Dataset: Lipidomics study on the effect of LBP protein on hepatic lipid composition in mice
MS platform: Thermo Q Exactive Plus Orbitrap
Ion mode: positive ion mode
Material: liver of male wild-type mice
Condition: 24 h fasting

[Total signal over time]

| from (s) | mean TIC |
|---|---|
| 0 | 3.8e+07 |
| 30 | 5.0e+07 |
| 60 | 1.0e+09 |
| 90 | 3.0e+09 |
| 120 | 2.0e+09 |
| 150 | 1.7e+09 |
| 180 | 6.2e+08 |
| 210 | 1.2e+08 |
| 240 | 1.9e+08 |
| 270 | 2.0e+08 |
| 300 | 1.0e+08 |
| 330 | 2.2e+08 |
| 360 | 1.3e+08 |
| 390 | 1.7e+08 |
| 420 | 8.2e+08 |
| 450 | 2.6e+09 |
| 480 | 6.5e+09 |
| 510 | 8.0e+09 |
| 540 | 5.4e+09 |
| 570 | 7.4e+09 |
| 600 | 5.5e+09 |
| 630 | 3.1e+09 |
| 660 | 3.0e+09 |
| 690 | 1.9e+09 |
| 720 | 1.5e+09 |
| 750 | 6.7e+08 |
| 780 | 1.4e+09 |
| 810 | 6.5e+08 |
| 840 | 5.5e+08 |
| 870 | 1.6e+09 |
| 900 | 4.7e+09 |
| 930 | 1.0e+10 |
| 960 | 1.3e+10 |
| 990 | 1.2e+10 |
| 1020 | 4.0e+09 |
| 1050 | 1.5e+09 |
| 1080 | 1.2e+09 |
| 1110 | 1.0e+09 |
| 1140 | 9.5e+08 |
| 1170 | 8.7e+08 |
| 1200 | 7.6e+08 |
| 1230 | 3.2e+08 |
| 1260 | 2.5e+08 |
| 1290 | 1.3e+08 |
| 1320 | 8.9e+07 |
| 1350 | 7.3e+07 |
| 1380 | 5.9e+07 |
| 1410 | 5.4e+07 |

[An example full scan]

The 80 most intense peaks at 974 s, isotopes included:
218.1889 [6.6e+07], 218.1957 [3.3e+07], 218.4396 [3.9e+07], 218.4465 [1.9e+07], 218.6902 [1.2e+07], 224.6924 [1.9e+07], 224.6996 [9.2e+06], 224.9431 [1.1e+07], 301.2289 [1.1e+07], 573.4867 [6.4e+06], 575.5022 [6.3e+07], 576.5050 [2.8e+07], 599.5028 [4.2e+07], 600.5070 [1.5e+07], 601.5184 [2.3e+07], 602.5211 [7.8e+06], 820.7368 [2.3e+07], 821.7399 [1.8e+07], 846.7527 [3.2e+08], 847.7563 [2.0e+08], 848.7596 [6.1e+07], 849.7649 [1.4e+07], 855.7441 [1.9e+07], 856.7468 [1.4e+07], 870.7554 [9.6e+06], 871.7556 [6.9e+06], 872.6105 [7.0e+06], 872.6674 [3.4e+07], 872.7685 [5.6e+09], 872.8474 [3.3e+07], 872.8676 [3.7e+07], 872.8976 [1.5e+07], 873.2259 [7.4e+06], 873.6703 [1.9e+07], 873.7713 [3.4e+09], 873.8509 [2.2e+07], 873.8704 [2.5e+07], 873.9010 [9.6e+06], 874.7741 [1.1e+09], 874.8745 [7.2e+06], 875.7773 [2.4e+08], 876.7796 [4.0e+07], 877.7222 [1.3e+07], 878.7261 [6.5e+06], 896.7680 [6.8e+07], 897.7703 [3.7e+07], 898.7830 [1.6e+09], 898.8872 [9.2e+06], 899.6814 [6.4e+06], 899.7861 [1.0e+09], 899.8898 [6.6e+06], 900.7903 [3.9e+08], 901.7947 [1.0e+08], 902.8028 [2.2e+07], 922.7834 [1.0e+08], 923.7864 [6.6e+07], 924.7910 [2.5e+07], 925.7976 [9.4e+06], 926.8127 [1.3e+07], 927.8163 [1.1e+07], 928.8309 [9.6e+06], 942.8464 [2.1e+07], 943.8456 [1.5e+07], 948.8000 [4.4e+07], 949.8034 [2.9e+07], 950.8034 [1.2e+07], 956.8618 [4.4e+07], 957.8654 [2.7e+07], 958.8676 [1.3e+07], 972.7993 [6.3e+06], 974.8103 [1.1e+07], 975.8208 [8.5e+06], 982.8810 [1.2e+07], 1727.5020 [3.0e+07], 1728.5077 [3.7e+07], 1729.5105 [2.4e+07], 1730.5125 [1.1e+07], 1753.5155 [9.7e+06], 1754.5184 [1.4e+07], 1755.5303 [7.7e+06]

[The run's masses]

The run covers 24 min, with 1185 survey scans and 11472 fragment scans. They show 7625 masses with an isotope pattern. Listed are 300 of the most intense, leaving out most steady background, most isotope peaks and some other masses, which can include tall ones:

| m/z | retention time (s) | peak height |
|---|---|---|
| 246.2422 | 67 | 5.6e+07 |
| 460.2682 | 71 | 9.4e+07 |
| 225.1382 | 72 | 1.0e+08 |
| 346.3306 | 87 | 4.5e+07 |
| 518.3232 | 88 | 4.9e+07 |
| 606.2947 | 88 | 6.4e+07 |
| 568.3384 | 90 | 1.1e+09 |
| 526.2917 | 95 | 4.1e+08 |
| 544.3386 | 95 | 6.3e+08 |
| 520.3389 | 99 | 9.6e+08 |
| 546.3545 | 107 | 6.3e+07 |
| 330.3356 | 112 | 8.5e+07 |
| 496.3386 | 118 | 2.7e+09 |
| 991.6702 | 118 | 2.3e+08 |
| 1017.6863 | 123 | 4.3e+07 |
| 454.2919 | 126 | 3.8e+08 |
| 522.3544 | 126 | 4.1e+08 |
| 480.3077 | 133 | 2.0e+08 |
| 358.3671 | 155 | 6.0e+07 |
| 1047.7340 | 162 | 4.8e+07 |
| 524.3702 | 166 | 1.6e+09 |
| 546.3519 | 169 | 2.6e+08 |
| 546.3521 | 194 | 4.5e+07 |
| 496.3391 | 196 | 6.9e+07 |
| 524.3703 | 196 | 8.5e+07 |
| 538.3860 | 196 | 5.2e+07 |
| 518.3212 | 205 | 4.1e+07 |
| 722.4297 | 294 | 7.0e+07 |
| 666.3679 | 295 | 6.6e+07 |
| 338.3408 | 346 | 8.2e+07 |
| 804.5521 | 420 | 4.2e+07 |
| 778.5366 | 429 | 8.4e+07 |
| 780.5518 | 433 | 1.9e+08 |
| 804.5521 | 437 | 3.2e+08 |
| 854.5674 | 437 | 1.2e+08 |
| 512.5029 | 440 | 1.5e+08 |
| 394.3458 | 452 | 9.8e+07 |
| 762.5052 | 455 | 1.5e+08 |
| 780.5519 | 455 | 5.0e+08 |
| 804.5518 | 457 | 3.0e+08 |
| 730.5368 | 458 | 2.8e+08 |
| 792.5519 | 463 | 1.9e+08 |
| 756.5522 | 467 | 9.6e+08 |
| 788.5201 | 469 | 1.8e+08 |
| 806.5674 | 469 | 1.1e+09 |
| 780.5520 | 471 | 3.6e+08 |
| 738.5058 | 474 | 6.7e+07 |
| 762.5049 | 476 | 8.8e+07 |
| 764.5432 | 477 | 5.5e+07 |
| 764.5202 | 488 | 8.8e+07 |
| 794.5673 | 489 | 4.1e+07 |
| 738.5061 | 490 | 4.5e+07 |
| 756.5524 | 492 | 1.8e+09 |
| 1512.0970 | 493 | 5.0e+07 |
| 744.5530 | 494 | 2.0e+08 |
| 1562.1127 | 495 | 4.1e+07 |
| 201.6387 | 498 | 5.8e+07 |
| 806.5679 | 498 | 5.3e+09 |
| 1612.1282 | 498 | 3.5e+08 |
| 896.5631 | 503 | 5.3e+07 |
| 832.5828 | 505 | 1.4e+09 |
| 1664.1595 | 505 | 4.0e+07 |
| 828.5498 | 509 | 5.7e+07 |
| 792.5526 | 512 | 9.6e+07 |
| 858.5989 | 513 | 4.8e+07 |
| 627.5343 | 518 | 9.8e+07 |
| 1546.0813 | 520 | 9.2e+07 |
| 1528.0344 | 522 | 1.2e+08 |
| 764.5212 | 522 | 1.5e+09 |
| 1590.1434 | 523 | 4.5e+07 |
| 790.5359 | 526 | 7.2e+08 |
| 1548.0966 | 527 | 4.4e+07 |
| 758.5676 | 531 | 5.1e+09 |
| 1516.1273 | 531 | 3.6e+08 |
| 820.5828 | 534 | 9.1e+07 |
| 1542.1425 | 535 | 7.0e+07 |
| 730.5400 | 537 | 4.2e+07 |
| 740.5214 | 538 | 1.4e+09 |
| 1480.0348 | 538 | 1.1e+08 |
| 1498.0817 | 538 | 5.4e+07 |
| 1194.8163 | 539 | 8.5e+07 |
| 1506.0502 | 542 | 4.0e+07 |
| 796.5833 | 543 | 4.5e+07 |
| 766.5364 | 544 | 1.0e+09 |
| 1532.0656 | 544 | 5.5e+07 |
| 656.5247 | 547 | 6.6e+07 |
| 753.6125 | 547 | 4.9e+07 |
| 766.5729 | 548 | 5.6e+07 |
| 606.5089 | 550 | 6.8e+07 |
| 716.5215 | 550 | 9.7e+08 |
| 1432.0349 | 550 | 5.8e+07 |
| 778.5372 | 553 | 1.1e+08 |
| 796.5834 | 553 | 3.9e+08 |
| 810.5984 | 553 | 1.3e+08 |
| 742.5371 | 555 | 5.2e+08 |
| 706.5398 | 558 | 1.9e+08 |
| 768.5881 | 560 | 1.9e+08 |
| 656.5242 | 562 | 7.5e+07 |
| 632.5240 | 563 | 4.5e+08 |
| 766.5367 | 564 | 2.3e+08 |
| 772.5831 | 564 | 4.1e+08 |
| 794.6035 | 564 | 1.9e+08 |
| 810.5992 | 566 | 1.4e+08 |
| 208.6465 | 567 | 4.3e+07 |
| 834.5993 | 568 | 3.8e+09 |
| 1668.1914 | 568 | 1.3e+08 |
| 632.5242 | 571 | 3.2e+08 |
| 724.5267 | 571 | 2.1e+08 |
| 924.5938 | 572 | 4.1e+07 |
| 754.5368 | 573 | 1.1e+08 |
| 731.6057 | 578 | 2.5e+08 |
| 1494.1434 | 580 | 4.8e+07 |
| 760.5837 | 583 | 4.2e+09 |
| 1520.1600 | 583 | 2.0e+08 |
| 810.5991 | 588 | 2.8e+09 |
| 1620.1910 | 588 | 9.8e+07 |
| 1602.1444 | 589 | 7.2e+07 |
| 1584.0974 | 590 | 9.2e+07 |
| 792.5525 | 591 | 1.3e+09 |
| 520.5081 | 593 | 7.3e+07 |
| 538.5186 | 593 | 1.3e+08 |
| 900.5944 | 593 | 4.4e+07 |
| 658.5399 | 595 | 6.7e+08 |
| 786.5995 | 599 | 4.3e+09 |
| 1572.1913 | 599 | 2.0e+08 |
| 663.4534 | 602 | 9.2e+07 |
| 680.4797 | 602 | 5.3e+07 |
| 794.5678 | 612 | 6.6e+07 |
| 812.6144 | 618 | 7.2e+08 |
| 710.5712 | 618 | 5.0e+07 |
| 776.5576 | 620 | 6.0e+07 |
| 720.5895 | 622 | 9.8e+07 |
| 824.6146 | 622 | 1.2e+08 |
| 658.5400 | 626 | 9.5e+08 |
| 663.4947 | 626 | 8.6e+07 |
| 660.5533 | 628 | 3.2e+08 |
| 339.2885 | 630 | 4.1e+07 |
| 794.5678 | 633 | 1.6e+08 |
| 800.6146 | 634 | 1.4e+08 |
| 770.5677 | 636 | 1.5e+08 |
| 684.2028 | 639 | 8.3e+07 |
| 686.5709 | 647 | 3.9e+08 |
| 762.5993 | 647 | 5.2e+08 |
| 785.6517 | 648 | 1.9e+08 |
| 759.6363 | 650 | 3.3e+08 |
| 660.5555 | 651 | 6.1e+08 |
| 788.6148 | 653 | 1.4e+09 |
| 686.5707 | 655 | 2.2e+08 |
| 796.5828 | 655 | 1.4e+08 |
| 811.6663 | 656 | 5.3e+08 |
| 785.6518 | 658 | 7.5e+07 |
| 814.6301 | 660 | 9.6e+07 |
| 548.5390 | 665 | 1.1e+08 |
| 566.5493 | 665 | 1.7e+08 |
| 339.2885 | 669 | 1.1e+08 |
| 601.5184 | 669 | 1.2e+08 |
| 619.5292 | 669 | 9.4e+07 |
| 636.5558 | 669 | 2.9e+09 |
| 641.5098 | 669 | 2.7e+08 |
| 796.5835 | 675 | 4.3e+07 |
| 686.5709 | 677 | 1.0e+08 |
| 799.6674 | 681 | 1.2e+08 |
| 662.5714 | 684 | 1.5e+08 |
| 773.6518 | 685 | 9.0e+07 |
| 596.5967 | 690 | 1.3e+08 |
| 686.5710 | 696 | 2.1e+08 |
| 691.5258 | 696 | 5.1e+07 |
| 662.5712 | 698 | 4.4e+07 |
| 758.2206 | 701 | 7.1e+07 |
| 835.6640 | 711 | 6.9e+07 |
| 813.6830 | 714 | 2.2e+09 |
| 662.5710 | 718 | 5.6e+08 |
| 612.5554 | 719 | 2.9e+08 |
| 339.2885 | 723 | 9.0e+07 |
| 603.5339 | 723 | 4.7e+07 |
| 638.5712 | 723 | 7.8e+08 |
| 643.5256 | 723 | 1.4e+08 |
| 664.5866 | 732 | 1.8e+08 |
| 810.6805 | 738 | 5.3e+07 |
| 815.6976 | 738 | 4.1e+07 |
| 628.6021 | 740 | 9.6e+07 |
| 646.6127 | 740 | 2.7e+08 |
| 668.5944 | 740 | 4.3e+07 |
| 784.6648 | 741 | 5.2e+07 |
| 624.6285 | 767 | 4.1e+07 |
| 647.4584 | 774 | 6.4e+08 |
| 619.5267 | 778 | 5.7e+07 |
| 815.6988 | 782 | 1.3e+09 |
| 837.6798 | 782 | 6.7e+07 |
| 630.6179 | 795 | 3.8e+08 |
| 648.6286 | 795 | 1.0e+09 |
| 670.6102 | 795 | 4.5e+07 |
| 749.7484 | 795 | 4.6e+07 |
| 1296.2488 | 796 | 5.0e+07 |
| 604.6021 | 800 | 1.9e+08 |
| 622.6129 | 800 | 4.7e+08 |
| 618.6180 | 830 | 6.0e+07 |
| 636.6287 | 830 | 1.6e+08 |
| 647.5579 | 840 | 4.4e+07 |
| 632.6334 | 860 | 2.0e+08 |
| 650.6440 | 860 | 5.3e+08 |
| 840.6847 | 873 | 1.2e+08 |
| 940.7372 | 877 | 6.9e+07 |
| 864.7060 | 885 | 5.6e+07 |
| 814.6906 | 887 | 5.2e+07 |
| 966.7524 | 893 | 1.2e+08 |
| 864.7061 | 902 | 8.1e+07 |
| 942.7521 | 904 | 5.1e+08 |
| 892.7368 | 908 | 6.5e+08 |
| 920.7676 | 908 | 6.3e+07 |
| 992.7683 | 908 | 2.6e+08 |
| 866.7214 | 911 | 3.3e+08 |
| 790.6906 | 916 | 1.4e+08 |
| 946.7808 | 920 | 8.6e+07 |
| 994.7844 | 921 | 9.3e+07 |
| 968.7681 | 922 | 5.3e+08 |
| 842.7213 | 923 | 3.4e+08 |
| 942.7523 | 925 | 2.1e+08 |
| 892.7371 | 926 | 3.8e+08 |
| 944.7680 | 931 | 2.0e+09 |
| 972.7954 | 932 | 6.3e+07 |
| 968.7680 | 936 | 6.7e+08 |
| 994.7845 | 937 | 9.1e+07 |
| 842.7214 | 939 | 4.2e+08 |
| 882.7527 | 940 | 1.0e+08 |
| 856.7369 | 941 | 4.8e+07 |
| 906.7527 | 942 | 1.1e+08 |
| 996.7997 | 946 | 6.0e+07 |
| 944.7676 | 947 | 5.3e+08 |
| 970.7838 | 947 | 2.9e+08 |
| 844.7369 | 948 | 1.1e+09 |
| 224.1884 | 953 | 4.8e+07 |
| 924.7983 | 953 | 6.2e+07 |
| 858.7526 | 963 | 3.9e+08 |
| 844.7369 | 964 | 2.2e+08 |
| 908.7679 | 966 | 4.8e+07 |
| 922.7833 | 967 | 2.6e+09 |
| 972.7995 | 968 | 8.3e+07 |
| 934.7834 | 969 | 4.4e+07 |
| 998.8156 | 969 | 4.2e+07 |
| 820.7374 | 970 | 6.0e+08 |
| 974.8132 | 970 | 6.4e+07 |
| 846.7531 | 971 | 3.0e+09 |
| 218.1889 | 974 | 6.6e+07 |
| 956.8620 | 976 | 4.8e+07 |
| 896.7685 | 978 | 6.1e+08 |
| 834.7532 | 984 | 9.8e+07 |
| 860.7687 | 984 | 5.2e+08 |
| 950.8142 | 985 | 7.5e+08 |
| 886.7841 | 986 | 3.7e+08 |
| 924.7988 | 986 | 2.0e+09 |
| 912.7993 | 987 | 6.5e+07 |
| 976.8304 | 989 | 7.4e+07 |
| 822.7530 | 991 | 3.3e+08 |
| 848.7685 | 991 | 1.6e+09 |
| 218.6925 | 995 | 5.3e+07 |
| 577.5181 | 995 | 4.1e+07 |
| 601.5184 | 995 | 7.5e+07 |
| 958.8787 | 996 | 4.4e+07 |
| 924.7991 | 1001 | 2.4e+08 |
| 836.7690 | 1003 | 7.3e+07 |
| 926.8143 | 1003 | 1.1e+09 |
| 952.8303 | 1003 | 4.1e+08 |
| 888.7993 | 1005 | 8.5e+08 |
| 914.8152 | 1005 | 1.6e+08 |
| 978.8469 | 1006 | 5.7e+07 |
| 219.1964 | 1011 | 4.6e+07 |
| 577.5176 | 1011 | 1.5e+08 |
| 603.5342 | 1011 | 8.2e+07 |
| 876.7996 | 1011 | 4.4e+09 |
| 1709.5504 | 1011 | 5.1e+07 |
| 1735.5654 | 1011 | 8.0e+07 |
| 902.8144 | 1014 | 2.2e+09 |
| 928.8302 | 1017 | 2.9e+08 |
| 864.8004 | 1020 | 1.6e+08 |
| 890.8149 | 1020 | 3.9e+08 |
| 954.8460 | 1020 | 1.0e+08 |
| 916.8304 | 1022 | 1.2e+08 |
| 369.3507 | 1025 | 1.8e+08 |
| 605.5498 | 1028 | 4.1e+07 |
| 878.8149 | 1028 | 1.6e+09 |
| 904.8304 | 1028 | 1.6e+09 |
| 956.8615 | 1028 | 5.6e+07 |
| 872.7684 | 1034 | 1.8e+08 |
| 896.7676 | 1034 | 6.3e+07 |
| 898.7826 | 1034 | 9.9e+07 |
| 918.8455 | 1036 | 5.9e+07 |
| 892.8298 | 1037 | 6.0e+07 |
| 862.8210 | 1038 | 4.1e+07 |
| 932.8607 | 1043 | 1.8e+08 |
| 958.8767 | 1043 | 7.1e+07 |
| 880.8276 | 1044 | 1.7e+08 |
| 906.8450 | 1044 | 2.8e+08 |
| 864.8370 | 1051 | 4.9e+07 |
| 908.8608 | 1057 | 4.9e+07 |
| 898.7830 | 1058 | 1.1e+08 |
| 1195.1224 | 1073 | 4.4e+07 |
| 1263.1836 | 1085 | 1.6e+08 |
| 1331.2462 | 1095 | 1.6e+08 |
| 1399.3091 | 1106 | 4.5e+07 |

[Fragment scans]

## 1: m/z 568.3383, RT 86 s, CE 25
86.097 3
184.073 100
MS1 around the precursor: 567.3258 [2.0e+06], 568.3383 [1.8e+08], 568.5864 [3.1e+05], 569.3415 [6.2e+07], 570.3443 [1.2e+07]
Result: LPC 22:6, C30H50NO7P, [M+H]+ (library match). The chain is known only by its carbons and double bonds. Compound class: lysophosphatidylcholine.

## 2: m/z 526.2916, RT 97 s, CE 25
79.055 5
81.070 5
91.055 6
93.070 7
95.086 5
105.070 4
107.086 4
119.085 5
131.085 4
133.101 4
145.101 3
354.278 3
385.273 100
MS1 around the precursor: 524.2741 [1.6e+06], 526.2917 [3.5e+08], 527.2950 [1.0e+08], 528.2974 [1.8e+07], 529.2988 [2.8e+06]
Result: LPE 22:6, C27H44NO7P, [M+H]+; lysophosphatidylethanolamine by its class-specific fragments. Double-bond position and branching are not determined.

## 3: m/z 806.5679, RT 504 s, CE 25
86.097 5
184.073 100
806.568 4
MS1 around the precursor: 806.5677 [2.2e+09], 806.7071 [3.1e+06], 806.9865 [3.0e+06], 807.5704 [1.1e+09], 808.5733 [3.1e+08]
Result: Lipid PC 38:6 (C46H80NO8P, [M+H]+); chains and positions are not fixed.

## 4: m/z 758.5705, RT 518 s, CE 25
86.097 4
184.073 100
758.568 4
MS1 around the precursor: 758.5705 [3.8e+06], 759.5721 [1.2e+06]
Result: Lipid PC 34:2 (C42H80NO8P, [M+H]+); chains and positions are not fixed.

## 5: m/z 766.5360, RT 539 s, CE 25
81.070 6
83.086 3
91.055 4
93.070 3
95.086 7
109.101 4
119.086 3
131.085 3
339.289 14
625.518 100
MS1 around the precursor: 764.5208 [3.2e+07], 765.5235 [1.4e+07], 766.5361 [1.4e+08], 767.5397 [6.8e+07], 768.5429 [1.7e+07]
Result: phosphatidylethanolamine; PE 38:5; C43H76NO8P; [M+H]+.

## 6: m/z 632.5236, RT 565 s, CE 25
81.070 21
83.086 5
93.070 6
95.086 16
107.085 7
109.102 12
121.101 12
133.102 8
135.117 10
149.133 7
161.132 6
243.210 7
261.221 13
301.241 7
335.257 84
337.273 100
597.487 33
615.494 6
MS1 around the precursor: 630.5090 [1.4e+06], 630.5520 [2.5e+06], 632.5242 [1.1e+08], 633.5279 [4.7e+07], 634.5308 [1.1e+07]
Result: Level 3: DG 18:2_18:3 | C39H66O5 | [M+NH4]+. Double-bond positions are not determined.

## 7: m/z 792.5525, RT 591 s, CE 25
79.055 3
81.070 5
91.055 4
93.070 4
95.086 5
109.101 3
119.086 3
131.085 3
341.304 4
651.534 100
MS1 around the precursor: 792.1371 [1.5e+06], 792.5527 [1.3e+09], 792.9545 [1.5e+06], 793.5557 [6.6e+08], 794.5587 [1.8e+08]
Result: [M+H]+ of PE 40:6, C45H78NO8P (rule-based lipid annotation). Sum composition; the individual chains are not resolved.

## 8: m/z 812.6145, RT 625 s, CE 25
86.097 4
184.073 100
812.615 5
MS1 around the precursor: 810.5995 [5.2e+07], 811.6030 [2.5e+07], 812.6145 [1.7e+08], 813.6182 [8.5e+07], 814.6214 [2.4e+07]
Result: Lipid PC 38:3 (C46H86NO8P, [M+H]+); chains and positions are not fixed.

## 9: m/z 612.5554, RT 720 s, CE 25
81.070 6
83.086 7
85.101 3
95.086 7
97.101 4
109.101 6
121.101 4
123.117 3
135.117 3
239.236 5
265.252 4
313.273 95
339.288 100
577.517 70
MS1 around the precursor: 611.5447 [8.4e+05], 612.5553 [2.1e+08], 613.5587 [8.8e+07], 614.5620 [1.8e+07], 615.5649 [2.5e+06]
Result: Fragments are those of a diacylglycerol. Mass fits DG 16:0_18:1, C37H70O5, as [M+NH4]+. Chain lengths come from the fragments; sn-positions and double-bond positions are open.

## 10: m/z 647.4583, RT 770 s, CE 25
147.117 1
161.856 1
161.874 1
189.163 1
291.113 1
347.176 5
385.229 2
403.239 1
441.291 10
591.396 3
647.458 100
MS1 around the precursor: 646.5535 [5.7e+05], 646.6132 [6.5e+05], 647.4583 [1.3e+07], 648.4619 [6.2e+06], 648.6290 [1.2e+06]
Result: Tentatively Irgafos 168, CC(C)(C)c1ccc(OP(Oc2ccc(C(C)(C)C)cc2C(C)(C)C)Oc2ccc(C(C)(C)C)cc2C(C)(C)C)c(C(C)(C)C)c1 (C42H63O3P, [M+H]+). Likely class: Benzene and substituted derivatives.
Candidates for C42H63O3P [M+H]+, with the chance of each:
Irgafos 168, CC(C)(C)c1ccc(OP(Oc2ccc(C(C)(C)C)cc2C(C)(C)C)Oc2ccc(C(C)(C)C)cc2C(C)(C)C)c(C(C)(C)C)c1 0.61
tris(3,5-ditert-butylphenyl) phosphite, CC(C)(C)c1cc(OP(Oc2cc(C(C)(C)C)cc(C(C)(C)C)c2)Oc2cc(C(C)(C)C)cc(C(C)(C)C)c2)cc(C(C)(C)C)c1 0.07
other 0.32

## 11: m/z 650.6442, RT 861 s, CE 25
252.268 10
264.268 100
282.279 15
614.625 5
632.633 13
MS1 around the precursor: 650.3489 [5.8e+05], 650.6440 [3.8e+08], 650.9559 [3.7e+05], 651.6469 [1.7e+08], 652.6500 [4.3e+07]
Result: The fragments point to ceramide: Cer 18:1;O2/24:0, C42H83NO3, [M+H]+. Double-bond positions are not determined.

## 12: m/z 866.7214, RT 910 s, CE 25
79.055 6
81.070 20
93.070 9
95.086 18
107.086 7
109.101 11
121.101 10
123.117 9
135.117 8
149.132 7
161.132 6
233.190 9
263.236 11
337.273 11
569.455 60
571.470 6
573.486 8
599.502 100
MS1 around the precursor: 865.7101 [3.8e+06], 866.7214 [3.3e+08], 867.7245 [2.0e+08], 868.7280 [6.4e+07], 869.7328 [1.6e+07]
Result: Lipid: TG 52:7 (C55H92O6, [M+NH4]+).

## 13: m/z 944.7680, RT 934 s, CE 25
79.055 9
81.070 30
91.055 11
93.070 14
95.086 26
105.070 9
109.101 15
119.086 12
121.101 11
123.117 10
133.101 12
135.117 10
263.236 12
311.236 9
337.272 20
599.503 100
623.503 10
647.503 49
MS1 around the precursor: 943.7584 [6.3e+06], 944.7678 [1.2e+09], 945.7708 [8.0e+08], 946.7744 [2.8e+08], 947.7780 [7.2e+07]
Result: Level 3: TG 58:10 | C61H98O6 | [M+NH4]+. Only the total of carbons and double bonds is known.

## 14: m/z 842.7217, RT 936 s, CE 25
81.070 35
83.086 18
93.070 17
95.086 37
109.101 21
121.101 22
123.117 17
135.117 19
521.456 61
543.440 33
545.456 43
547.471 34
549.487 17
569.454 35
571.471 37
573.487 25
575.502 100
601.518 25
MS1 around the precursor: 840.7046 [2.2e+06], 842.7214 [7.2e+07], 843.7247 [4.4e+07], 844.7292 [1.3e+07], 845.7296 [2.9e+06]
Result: Level 3: TG 50:5 | C53H92O6 | [M+NH4]+.

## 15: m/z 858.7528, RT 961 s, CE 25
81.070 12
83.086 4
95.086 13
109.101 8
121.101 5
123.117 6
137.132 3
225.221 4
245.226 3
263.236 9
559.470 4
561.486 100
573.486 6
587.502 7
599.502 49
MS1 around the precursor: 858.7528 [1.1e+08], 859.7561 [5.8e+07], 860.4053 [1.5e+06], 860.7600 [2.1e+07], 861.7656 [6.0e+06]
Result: triacylglycerol; TG 51:4; C54H96O6; [M+NH4]+. Only the total of carbons and double bonds is known.

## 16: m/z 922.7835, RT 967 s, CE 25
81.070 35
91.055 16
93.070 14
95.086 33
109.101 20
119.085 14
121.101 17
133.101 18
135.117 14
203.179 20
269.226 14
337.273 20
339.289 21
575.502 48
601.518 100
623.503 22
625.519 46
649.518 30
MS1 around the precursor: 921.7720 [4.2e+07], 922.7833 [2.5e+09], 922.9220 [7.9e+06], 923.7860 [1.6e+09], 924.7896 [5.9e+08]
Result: Level 3: TG 56:7 | C59H100O6 | [M+NH4]+.

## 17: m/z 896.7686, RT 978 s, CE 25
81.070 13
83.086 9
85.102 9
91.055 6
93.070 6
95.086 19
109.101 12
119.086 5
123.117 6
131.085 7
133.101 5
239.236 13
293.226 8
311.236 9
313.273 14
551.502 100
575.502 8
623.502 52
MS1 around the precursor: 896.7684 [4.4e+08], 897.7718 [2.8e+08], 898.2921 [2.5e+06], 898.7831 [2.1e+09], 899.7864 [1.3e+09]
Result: Lipid: TG 54:6 (C57H98O6, [M+NH4]+). Only the total of carbons and double bonds is known.

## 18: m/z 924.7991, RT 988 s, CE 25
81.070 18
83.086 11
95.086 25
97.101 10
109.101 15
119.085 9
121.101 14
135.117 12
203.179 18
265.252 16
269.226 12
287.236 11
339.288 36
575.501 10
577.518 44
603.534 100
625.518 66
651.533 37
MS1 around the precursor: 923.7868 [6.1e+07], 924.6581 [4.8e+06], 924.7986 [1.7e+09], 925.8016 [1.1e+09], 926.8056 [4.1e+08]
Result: Level 3: TG 56:6 | C59H102O6 | [M+NH4]+.

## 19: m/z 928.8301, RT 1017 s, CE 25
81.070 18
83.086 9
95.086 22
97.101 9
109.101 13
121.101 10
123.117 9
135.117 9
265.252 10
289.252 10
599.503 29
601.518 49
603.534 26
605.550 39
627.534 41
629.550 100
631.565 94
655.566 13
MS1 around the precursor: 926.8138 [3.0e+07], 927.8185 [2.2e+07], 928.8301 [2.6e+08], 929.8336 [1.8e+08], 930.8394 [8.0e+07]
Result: Level 3: TG 56:4 | C59H106O6 | [M+NH4]+. Only the total of carbons and double bonds is known.

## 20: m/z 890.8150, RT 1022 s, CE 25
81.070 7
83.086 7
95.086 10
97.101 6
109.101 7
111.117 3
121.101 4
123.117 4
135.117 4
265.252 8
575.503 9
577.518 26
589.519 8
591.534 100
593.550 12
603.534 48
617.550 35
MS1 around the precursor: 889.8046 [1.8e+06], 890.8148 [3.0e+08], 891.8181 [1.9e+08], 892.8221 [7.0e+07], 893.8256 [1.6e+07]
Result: [M+NH4]+ of TG 53:2, C56H104O6 (rule-based lipid annotation).

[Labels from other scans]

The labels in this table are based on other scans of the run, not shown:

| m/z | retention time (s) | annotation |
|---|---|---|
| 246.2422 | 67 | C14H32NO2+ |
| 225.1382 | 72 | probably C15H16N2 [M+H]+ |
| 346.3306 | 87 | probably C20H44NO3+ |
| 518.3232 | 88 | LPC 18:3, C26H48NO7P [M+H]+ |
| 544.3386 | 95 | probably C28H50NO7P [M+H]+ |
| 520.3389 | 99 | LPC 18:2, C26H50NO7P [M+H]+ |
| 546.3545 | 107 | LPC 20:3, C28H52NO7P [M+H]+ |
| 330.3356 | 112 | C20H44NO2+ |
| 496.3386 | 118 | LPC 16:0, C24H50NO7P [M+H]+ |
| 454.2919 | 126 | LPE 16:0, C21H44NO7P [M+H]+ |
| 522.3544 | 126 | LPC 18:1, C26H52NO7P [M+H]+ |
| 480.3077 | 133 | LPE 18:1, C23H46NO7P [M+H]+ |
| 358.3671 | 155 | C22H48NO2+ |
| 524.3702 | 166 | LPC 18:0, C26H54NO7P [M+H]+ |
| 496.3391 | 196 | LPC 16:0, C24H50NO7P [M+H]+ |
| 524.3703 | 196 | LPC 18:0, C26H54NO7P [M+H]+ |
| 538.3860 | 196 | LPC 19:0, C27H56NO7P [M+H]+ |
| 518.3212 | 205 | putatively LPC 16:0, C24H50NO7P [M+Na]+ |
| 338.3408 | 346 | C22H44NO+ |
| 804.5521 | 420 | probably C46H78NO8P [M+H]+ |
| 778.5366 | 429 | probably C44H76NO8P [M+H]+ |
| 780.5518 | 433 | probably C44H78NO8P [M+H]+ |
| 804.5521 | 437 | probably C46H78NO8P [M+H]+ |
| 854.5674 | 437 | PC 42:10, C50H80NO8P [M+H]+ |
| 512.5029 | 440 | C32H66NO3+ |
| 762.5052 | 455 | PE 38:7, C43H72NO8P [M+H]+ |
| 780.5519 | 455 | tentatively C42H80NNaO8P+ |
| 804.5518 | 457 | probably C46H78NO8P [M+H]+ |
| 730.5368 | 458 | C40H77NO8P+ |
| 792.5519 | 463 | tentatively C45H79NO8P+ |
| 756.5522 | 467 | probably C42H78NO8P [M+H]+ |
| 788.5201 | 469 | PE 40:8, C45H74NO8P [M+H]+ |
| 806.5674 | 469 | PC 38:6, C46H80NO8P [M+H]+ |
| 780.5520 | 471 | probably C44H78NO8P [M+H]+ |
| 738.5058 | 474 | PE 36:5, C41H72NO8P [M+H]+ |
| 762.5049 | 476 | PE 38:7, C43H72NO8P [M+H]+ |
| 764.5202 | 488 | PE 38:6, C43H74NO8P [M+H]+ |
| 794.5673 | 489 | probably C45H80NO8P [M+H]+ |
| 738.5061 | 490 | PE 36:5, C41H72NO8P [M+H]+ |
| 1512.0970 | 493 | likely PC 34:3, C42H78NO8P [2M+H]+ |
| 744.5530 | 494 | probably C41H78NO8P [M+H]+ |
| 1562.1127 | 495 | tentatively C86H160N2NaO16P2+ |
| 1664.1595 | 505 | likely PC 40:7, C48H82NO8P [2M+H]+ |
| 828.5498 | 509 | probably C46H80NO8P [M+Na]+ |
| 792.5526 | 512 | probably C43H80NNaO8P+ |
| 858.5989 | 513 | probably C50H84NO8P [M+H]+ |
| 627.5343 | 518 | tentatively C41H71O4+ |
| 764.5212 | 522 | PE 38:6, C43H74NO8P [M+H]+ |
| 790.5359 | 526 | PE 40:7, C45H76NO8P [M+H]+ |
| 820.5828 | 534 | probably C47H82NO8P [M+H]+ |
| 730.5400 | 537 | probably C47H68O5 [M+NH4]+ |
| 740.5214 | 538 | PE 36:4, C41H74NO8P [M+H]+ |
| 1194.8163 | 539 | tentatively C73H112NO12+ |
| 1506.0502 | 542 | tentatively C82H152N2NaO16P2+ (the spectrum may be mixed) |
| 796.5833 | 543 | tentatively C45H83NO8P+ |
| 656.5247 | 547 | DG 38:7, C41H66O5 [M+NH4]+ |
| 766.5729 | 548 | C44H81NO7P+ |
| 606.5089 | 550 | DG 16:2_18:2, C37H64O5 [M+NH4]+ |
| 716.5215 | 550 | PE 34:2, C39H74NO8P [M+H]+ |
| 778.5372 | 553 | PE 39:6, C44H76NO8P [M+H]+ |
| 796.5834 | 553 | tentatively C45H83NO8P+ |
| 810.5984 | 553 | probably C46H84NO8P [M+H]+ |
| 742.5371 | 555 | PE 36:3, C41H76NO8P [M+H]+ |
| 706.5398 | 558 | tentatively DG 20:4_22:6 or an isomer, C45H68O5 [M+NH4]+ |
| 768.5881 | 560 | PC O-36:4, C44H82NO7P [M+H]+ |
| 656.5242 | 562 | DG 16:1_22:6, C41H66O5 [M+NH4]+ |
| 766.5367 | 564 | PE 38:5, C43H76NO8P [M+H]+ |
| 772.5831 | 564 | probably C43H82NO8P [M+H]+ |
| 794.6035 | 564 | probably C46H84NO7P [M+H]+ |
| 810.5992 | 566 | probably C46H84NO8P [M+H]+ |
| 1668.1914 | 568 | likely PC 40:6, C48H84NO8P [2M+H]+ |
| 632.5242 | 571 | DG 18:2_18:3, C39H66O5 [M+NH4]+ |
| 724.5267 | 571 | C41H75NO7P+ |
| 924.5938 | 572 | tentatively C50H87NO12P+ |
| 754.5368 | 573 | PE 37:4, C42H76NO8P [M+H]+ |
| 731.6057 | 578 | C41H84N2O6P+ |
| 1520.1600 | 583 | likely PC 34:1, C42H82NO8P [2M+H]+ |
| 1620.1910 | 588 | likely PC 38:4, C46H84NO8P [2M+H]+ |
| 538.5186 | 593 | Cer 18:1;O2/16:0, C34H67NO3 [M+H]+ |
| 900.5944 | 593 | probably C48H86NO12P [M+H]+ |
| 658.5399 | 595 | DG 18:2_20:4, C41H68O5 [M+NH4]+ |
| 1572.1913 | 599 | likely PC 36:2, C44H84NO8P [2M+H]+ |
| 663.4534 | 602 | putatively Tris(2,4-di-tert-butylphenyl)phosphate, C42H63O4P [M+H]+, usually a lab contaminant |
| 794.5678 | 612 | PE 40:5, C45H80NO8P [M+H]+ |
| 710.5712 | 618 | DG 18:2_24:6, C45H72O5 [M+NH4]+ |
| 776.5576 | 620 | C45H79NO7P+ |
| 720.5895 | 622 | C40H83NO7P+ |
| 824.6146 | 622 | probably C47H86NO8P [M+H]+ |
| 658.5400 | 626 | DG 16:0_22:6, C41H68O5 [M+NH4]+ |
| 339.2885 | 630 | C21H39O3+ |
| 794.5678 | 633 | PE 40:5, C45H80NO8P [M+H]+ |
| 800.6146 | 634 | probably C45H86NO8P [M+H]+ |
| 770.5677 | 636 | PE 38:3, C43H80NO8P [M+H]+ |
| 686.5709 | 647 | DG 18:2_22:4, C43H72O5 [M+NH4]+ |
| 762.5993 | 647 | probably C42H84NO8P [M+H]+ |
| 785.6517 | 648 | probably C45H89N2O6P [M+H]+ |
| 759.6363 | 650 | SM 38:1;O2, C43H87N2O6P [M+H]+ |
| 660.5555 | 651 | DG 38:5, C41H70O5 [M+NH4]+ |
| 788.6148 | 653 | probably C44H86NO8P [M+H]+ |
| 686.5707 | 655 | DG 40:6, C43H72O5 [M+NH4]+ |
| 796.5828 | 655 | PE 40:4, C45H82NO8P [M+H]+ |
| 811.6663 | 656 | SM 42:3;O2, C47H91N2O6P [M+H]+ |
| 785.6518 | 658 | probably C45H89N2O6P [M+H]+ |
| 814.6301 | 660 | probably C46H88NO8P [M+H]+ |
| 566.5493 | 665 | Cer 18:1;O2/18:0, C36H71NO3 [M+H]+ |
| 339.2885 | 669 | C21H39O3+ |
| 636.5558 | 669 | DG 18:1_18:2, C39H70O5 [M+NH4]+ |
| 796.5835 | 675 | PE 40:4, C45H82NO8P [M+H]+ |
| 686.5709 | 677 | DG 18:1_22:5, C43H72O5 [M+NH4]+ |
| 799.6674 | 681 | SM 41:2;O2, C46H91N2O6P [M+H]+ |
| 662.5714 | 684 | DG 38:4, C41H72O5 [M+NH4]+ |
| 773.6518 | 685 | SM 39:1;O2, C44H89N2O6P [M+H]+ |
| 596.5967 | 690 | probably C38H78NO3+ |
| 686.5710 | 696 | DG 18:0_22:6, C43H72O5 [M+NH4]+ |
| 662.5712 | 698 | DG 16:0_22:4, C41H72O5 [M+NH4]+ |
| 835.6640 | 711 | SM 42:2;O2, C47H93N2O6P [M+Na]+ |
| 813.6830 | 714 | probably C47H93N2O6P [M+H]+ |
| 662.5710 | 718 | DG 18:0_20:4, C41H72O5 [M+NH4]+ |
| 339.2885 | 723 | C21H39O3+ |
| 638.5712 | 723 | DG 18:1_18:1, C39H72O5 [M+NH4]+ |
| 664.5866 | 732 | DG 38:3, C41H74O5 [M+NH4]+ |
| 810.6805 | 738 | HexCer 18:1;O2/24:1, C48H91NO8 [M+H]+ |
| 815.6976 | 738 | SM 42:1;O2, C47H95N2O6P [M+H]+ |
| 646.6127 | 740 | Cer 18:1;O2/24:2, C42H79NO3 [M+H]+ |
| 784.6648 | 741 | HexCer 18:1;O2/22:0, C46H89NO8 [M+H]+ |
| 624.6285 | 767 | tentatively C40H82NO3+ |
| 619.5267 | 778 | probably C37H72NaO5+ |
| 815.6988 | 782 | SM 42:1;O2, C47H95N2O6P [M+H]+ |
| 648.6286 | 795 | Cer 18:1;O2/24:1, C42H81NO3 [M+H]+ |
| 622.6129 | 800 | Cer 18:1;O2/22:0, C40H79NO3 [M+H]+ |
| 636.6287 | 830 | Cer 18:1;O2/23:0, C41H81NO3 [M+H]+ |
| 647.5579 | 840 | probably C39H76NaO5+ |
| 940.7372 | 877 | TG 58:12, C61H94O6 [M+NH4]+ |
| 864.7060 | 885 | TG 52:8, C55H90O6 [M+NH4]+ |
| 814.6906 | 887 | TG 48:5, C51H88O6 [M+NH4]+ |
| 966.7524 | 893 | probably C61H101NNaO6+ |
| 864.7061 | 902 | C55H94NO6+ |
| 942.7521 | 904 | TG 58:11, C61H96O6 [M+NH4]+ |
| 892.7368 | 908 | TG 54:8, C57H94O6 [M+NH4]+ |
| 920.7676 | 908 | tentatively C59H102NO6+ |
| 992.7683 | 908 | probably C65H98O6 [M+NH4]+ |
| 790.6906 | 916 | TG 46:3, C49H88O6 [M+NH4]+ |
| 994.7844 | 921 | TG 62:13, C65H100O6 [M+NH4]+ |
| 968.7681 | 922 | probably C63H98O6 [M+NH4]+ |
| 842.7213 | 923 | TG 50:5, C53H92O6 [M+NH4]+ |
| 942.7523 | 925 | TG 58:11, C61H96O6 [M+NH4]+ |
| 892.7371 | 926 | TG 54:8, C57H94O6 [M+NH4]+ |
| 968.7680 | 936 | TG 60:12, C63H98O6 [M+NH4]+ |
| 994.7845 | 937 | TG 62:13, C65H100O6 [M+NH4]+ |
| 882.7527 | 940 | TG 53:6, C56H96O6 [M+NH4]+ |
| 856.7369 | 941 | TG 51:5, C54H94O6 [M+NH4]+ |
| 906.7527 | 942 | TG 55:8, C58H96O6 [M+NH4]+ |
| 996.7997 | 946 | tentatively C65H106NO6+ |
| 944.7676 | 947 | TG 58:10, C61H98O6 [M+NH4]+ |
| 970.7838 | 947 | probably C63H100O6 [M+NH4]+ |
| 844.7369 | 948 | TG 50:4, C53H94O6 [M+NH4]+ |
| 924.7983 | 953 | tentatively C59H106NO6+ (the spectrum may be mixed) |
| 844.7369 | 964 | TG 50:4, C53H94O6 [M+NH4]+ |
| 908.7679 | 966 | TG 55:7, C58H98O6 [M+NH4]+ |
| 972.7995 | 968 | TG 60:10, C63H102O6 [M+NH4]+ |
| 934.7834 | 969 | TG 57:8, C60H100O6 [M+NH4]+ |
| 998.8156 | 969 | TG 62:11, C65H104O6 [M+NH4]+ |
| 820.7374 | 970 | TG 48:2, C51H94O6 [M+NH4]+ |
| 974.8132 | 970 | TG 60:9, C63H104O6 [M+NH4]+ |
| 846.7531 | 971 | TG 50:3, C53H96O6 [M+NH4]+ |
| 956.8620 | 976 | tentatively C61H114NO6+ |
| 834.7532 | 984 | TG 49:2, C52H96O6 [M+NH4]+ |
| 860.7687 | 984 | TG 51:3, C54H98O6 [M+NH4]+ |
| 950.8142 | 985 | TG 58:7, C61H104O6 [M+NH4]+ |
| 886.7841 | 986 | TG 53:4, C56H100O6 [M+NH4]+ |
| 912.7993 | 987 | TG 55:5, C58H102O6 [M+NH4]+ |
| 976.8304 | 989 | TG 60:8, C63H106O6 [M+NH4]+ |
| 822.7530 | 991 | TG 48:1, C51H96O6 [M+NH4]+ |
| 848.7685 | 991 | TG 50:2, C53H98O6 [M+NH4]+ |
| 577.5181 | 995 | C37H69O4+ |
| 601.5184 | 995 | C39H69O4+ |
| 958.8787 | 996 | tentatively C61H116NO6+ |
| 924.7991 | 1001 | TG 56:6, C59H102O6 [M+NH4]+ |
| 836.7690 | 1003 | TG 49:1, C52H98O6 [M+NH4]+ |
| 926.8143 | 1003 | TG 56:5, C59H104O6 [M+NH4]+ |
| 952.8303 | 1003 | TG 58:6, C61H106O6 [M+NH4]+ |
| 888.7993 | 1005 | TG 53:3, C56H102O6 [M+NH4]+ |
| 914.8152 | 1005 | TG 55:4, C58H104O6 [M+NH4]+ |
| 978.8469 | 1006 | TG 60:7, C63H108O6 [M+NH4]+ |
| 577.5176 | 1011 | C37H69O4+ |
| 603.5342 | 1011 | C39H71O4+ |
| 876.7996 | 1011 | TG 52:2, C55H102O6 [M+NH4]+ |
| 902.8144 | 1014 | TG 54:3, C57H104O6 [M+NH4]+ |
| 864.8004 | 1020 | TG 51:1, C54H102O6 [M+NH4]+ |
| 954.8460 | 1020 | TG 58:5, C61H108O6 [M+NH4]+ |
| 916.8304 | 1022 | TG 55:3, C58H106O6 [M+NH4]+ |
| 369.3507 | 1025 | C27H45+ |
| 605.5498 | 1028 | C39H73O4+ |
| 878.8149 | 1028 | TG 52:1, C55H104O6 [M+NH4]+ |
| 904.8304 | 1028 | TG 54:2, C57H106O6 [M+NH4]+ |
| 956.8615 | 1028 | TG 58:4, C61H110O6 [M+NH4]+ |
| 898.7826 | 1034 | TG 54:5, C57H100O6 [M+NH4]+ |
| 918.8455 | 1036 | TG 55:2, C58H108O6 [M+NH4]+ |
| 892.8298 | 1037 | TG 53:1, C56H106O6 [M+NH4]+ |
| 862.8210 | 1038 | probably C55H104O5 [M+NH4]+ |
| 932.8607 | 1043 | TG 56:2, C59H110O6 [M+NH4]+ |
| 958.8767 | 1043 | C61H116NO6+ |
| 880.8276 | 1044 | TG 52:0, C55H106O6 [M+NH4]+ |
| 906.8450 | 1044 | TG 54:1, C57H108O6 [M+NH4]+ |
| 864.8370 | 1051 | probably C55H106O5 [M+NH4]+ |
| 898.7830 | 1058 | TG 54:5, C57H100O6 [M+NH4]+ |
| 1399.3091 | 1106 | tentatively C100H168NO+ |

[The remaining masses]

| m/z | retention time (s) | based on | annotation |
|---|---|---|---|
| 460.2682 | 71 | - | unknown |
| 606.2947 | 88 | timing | probably [M+K]+ of the molecule that gives 568.3384 (putatively LPC 22:6) |
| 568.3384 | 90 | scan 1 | putatively LPC 22:6, C30H50NO7P [M+H]+ |
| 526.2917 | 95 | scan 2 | LPE 22:6, C27H44NO7P [M+H]+ |
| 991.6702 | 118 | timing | probably [2M+H]+ of the molecule that gives 496.3386 (LPC 16:0) |
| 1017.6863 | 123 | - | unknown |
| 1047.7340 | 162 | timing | probably [2M+H]+ of the molecule that gives 524.3702 (LPC 18:0) |
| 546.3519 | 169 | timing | probably [M+Na]+ of the molecule that gives 524.3702 (LPC 18:0) |
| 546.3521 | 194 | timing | probably [M+Na]+ of the molecule that gives 524.3703 (LPC 18:0) |
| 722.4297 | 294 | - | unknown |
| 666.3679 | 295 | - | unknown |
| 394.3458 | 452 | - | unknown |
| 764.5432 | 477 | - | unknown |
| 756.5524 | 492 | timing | probably [M+H]+ of the molecule that gives 1512.0970 (likely PC 34:3) |
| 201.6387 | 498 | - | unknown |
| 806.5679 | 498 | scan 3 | PC 38:6, C46H80NO8P [M+H]+ |
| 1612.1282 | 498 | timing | probably [2M+H]+ of the molecule that gives 806.5679 (PC 38:6) |
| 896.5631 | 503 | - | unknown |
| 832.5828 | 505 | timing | probably [M+H]+ of the molecule that gives 1664.1595 (likely PC 40:7) |
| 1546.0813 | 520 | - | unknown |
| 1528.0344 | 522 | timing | probably [2M+H]+ of the molecule that gives 764.5212 (PE 38:6) |
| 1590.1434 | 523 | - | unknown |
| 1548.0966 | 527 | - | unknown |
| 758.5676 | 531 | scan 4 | PC 34:2, C42H80NO8P [M+H]+ |
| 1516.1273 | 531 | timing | probably [2M+H]+ of the molecule that gives 758.5676 (PC 34:2) |
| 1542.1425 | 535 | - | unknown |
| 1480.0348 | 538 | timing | probably [2M+H]+ of the molecule that gives 740.5214 (PE 36:4) |
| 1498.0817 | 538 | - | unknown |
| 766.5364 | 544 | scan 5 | PE 38:5, C43H76NO8P [M+H]+ |
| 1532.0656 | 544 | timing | probably [2M+H]+ of the molecule that gives 766.5364 (PE 38:5) |
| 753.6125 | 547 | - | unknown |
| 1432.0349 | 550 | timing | probably [2M+H]+ of the molecule that gives 716.5215 (PE 34:2) |
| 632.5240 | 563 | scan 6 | DG 18:2_18:3, C39H66O5 [M+NH4]+ |
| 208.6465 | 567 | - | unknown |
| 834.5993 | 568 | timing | probably [M+H]+ of the molecule that gives 1668.1914 (likely PC 40:6) |
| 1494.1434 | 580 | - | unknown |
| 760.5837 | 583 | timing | probably [M+H]+ of the molecule that gives 1520.1600 (likely PC 34:1) |
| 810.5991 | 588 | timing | probably [M+H]+ of the molecule that gives 1620.1910 (likely PC 38:4) |
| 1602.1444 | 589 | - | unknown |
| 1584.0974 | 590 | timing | probably [2M+H]+ of the molecule that gives 792.5525 (PE 40:6) |
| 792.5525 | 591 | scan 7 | PE 40:6, C45H78NO8P [M+H]+ |
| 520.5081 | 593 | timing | probably [M+H-H2O]+ of the molecule that gives 538.5186 (Cer 18:1;O2/16:0) |
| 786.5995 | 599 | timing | probably [M+H]+ of the molecule that gives 1572.1913 (likely PC 36:2) |
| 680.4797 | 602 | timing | probably [M+NH4]+ of the molecule that gives 663.4534 (putatively Tris(2,4-di-tert-butylphenyl)phosphate), usually a lab contaminant |
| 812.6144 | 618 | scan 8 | PC 38:3, C46H86NO8P [M+H]+ |
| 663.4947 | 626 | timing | probably [M+Na]+ of the molecule that gives 658.5400 (DG 16:0_22:6) |
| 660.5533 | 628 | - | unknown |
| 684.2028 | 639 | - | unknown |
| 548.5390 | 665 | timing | probably [M+H-H2O]+ of the molecule that gives 566.5493 (Cer 18:1;O2/18:0) |
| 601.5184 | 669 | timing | probably [M+H-H2O]+ of the molecule that gives 636.5558 (DG 18:1_18:2) |
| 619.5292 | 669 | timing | probably [M+H]+ of the molecule that gives 636.5558 (DG 18:1_18:2) |
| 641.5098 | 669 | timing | probably [M+Na]+ of the molecule that gives 636.5558 (DG 18:1_18:2) |
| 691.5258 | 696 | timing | probably [M+Na]+ of the molecule that gives 686.5710 (DG 18:0_22:6) |
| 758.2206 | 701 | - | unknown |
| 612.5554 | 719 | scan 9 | DG 16:0_18:1, C37H70O5 [M+NH4]+ |
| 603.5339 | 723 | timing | probably [M+H-H2O]+ of the molecule that gives 638.5712 (DG 18:1_18:1) |
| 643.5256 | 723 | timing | probably [M+Na]+ of the molecule that gives 638.5712 (DG 18:1_18:1) |
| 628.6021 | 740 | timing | probably [M+H-H2O]+ of the molecule that gives 646.6127 (Cer 18:1;O2/24:2) |
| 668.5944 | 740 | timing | probably [M+Na]+ of the molecule that gives 646.6127 (Cer 18:1;O2/24:2) |
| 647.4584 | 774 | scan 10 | tentatively Irgafos 168, C42H63O3P [M+H]+, usually a lab contaminant |
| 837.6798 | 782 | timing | probably [M+Na]+ of the molecule that gives 815.6988 (SM 42:1;O2) |
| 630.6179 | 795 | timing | probably [M+H-H2O]+ of the molecule that gives 648.6286 (Cer 18:1;O2/24:1) |
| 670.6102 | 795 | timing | probably [M+Na]+ of the molecule that gives 648.6286 (Cer 18:1;O2/24:1) |
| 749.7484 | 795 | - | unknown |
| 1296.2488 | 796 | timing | probably [2M+H]+ of the molecule that gives 648.6286 (Cer 18:1;O2/24:1) |
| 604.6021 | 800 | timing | probably [M+H-H2O]+ of the molecule that gives 622.6129 (Cer 18:1;O2/22:0) |
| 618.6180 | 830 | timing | probably [M+H-H2O]+ of the molecule that gives 636.6287 (Cer 18:1;O2/23:0) |
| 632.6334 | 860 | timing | probably [M+H-H2O]+ of the molecule that gives 650.6440 (Cer 18:1;O2/24:0) |
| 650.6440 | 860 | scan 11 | Cer 18:1;O2/24:0, C42H83NO3 [M+H]+ |
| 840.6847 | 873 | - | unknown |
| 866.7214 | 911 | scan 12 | TG 52:7, C55H92O6 [M+NH4]+ |
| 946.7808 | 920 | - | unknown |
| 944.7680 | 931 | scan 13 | TG 58:10, C61H98O6 [M+NH4]+ |
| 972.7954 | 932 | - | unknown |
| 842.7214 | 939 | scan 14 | TG 50:5, C53H92O6 [M+NH4]+ |
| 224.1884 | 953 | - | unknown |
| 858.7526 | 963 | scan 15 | TG 51:4, C54H96O6 [M+NH4]+ |
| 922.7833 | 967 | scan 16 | TG 56:7, C59H100O6 [M+NH4]+ |
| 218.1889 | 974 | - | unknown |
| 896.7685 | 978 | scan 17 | TG 54:6, C57H98O6 [M+NH4]+ |
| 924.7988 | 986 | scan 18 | TG 56:6, C59H102O6 [M+NH4]+ |
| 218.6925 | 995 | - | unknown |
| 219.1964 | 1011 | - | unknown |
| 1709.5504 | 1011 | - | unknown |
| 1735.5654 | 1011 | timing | probably [2M+NH4]+ of the molecule that gives 876.7996 (TG 52:2) |
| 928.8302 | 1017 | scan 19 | TG 56:4, C59H106O6 [M+NH4]+ |
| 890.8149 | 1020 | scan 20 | TG 53:2, C56H104O6 [M+NH4]+ |
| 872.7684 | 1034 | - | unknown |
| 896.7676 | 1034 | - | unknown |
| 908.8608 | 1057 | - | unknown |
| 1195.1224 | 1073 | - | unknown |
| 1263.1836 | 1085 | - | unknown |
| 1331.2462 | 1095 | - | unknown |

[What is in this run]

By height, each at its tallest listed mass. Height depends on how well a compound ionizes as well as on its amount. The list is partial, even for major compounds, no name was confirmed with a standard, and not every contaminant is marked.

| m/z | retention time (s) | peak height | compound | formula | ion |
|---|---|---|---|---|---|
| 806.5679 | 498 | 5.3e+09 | PC 38:6 | C46H80NO8P | [M+H]+ |
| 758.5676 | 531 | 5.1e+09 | PC 34:2 | C42H80NO8P | [M+H]+ |
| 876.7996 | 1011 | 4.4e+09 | TG 52:2 | C55H102O6 | [M+NH4]+ |
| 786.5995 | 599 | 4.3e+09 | likely PC 36:2 | C44H84NO8P | probably [M+H]+ |
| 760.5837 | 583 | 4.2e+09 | likely PC 34:1 | C42H82NO8P | probably [M+H]+ |
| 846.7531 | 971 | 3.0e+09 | TG 50:3 | C53H96O6 | [M+NH4]+ |
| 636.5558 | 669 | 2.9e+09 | DG 18:1_18:2 | C39H70O5 | [M+NH4]+ |
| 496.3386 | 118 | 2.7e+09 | LPC 16:0 | C24H50NO7P | [M+H]+ |
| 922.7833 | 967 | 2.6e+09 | TG 56:7 | C59H100O6 | [M+NH4]+ |
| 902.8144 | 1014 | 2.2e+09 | TG 54:3 | C57H104O6 | [M+NH4]+ |
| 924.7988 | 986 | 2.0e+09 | TG 56:6 | C59H102O6 | [M+NH4]+ |
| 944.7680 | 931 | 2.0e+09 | TG 58:10 | C61H98O6 | [M+NH4]+ |
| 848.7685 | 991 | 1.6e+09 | TG 50:2 | C53H98O6 | [M+NH4]+ |
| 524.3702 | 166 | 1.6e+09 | LPC 18:0 | C26H54NO7P | [M+H]+ |
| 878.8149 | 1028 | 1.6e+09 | TG 52:1 | C55H104O6 | [M+NH4]+ |
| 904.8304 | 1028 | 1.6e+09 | TG 54:2 | C57H106O6 | [M+NH4]+ |
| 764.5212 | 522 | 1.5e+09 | PE 38:6 | C43H74NO8P | [M+H]+ |
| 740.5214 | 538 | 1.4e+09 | PE 36:4 | C41H74NO8P | [M+H]+ |
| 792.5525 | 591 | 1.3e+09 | PE 40:6 | C45H78NO8P | [M+H]+ |
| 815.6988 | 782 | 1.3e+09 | SM 42:1;O2 | C47H95N2O6P | [M+H]+ |
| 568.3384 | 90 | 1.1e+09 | putatively LPC 22:6 | C30H50NO7P | [M+H]+ |
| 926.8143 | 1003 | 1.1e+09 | TG 56:5 | C59H104O6 | [M+NH4]+ |
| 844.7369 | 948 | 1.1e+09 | TG 50:4 | C53H94O6 | [M+NH4]+ |
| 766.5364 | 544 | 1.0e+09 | PE 38:5 | C43H76NO8P | [M+H]+ |
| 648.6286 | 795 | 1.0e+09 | Cer 18:1;O2/24:1 | C42H81NO3 | [M+H]+ |
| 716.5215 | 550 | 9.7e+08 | PE 34:2 | C39H74NO8P | [M+H]+ |
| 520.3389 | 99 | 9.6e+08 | LPC 18:2 | C26H50NO7P | [M+H]+ |
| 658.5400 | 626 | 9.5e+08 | DG 16:0_22:6 | C41H68O5 | [M+NH4]+ |
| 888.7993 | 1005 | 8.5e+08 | TG 53:3 | C56H102O6 | [M+NH4]+ |
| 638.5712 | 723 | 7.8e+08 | DG 18:1_18:1 | C39H72O5 | [M+NH4]+ |
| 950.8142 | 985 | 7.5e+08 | TG 58:7 | C61H104O6 | [M+NH4]+ |
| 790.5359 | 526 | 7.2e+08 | PE 40:7 | C45H76NO8P | [M+H]+ |
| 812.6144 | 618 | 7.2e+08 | PC 38:3 | C46H86NO8P | [M+H]+ |
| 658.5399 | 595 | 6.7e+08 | DG 18:2_20:4 | C41H68O5 | [M+NH4]+ |
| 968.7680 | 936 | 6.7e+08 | TG 60:12 | C63H98O6 | [M+NH4]+ |
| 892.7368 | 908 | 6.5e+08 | TG 54:8 | C57H94O6 | [M+NH4]+ |
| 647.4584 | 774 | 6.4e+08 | tentatively Irgafos 168, usually a lab contaminant | C42H63O3P | [M+H]+ |
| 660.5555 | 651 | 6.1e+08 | DG 38:5 | C41H70O5 | [M+NH4]+ |
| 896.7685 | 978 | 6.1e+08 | TG 54:6 | C57H98O6 | [M+NH4]+ |
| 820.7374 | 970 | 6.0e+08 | TG 48:2 | C51H94O6 | [M+NH4]+ |
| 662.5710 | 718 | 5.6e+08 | DG 18:0_20:4 | C41H72O5 | [M+NH4]+ |
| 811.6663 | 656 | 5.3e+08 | SM 42:3;O2 | C47H91N2O6P | [M+H]+ |
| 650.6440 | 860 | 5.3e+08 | Cer 18:1;O2/24:0 | C42H83NO3 | [M+H]+ |
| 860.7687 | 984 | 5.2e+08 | TG 51:3 | C54H98O6 | [M+NH4]+ |
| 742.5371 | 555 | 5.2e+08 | PE 36:3 | C41H76NO8P | [M+H]+ |
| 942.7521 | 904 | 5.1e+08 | TG 58:11 | C61H96O6 | [M+NH4]+ |
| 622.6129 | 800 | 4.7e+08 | Cer 18:1;O2/22:0 | C40H79NO3 | [M+H]+ |
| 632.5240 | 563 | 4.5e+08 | DG 18:2_18:3 | C39H66O5 | [M+NH4]+ |
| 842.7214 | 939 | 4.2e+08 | TG 50:5 | C53H92O6 | [M+NH4]+ |
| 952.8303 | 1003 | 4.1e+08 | TG 58:6 | C61H106O6 | [M+NH4]+ |
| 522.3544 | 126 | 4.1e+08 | LPC 18:1 | C26H52NO7P | [M+H]+ |
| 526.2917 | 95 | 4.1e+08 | LPE 22:6 | C27H44NO7P | [M+H]+ |
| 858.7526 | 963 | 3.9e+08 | TG 51:4 | C54H96O6 | [M+NH4]+ |
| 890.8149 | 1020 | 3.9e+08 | TG 53:2 | C56H104O6 | [M+NH4]+ |
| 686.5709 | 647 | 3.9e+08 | DG 18:2_22:4 | C43H72O5 | [M+NH4]+ |
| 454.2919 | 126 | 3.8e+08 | LPE 16:0 | C21H44NO7P | [M+H]+ |
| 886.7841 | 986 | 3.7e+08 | TG 53:4 | C56H100O6 | [M+NH4]+ |
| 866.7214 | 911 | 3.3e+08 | TG 52:7 | C55H92O6 | [M+NH4]+ |
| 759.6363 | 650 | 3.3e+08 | SM 38:1;O2 | C43H87N2O6P | [M+H]+ |
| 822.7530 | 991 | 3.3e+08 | TG 48:1 | C51H96O6 | [M+NH4]+ |
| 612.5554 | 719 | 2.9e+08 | DG 16:0_18:1 | C37H70O5 | [M+NH4]+ |
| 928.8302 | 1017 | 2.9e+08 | TG 56:4 | C59H106O6 | [M+NH4]+ |
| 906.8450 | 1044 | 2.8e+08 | TG 54:1 | C57H108O6 | [M+NH4]+ |
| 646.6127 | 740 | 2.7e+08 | Cer 18:1;O2/24:2 | C42H79NO3 | [M+H]+ |
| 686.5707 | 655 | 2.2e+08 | DG 40:6 | C43H72O5 | [M+NH4]+ |
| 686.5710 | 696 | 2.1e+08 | DG 18:0_22:6 | C43H72O5 | [M+NH4]+ |
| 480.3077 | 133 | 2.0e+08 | LPE 18:1 | C23H46NO7P | [M+H]+ |
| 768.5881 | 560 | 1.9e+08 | PC O-36:4 | C44H82NO7P | [M+H]+ |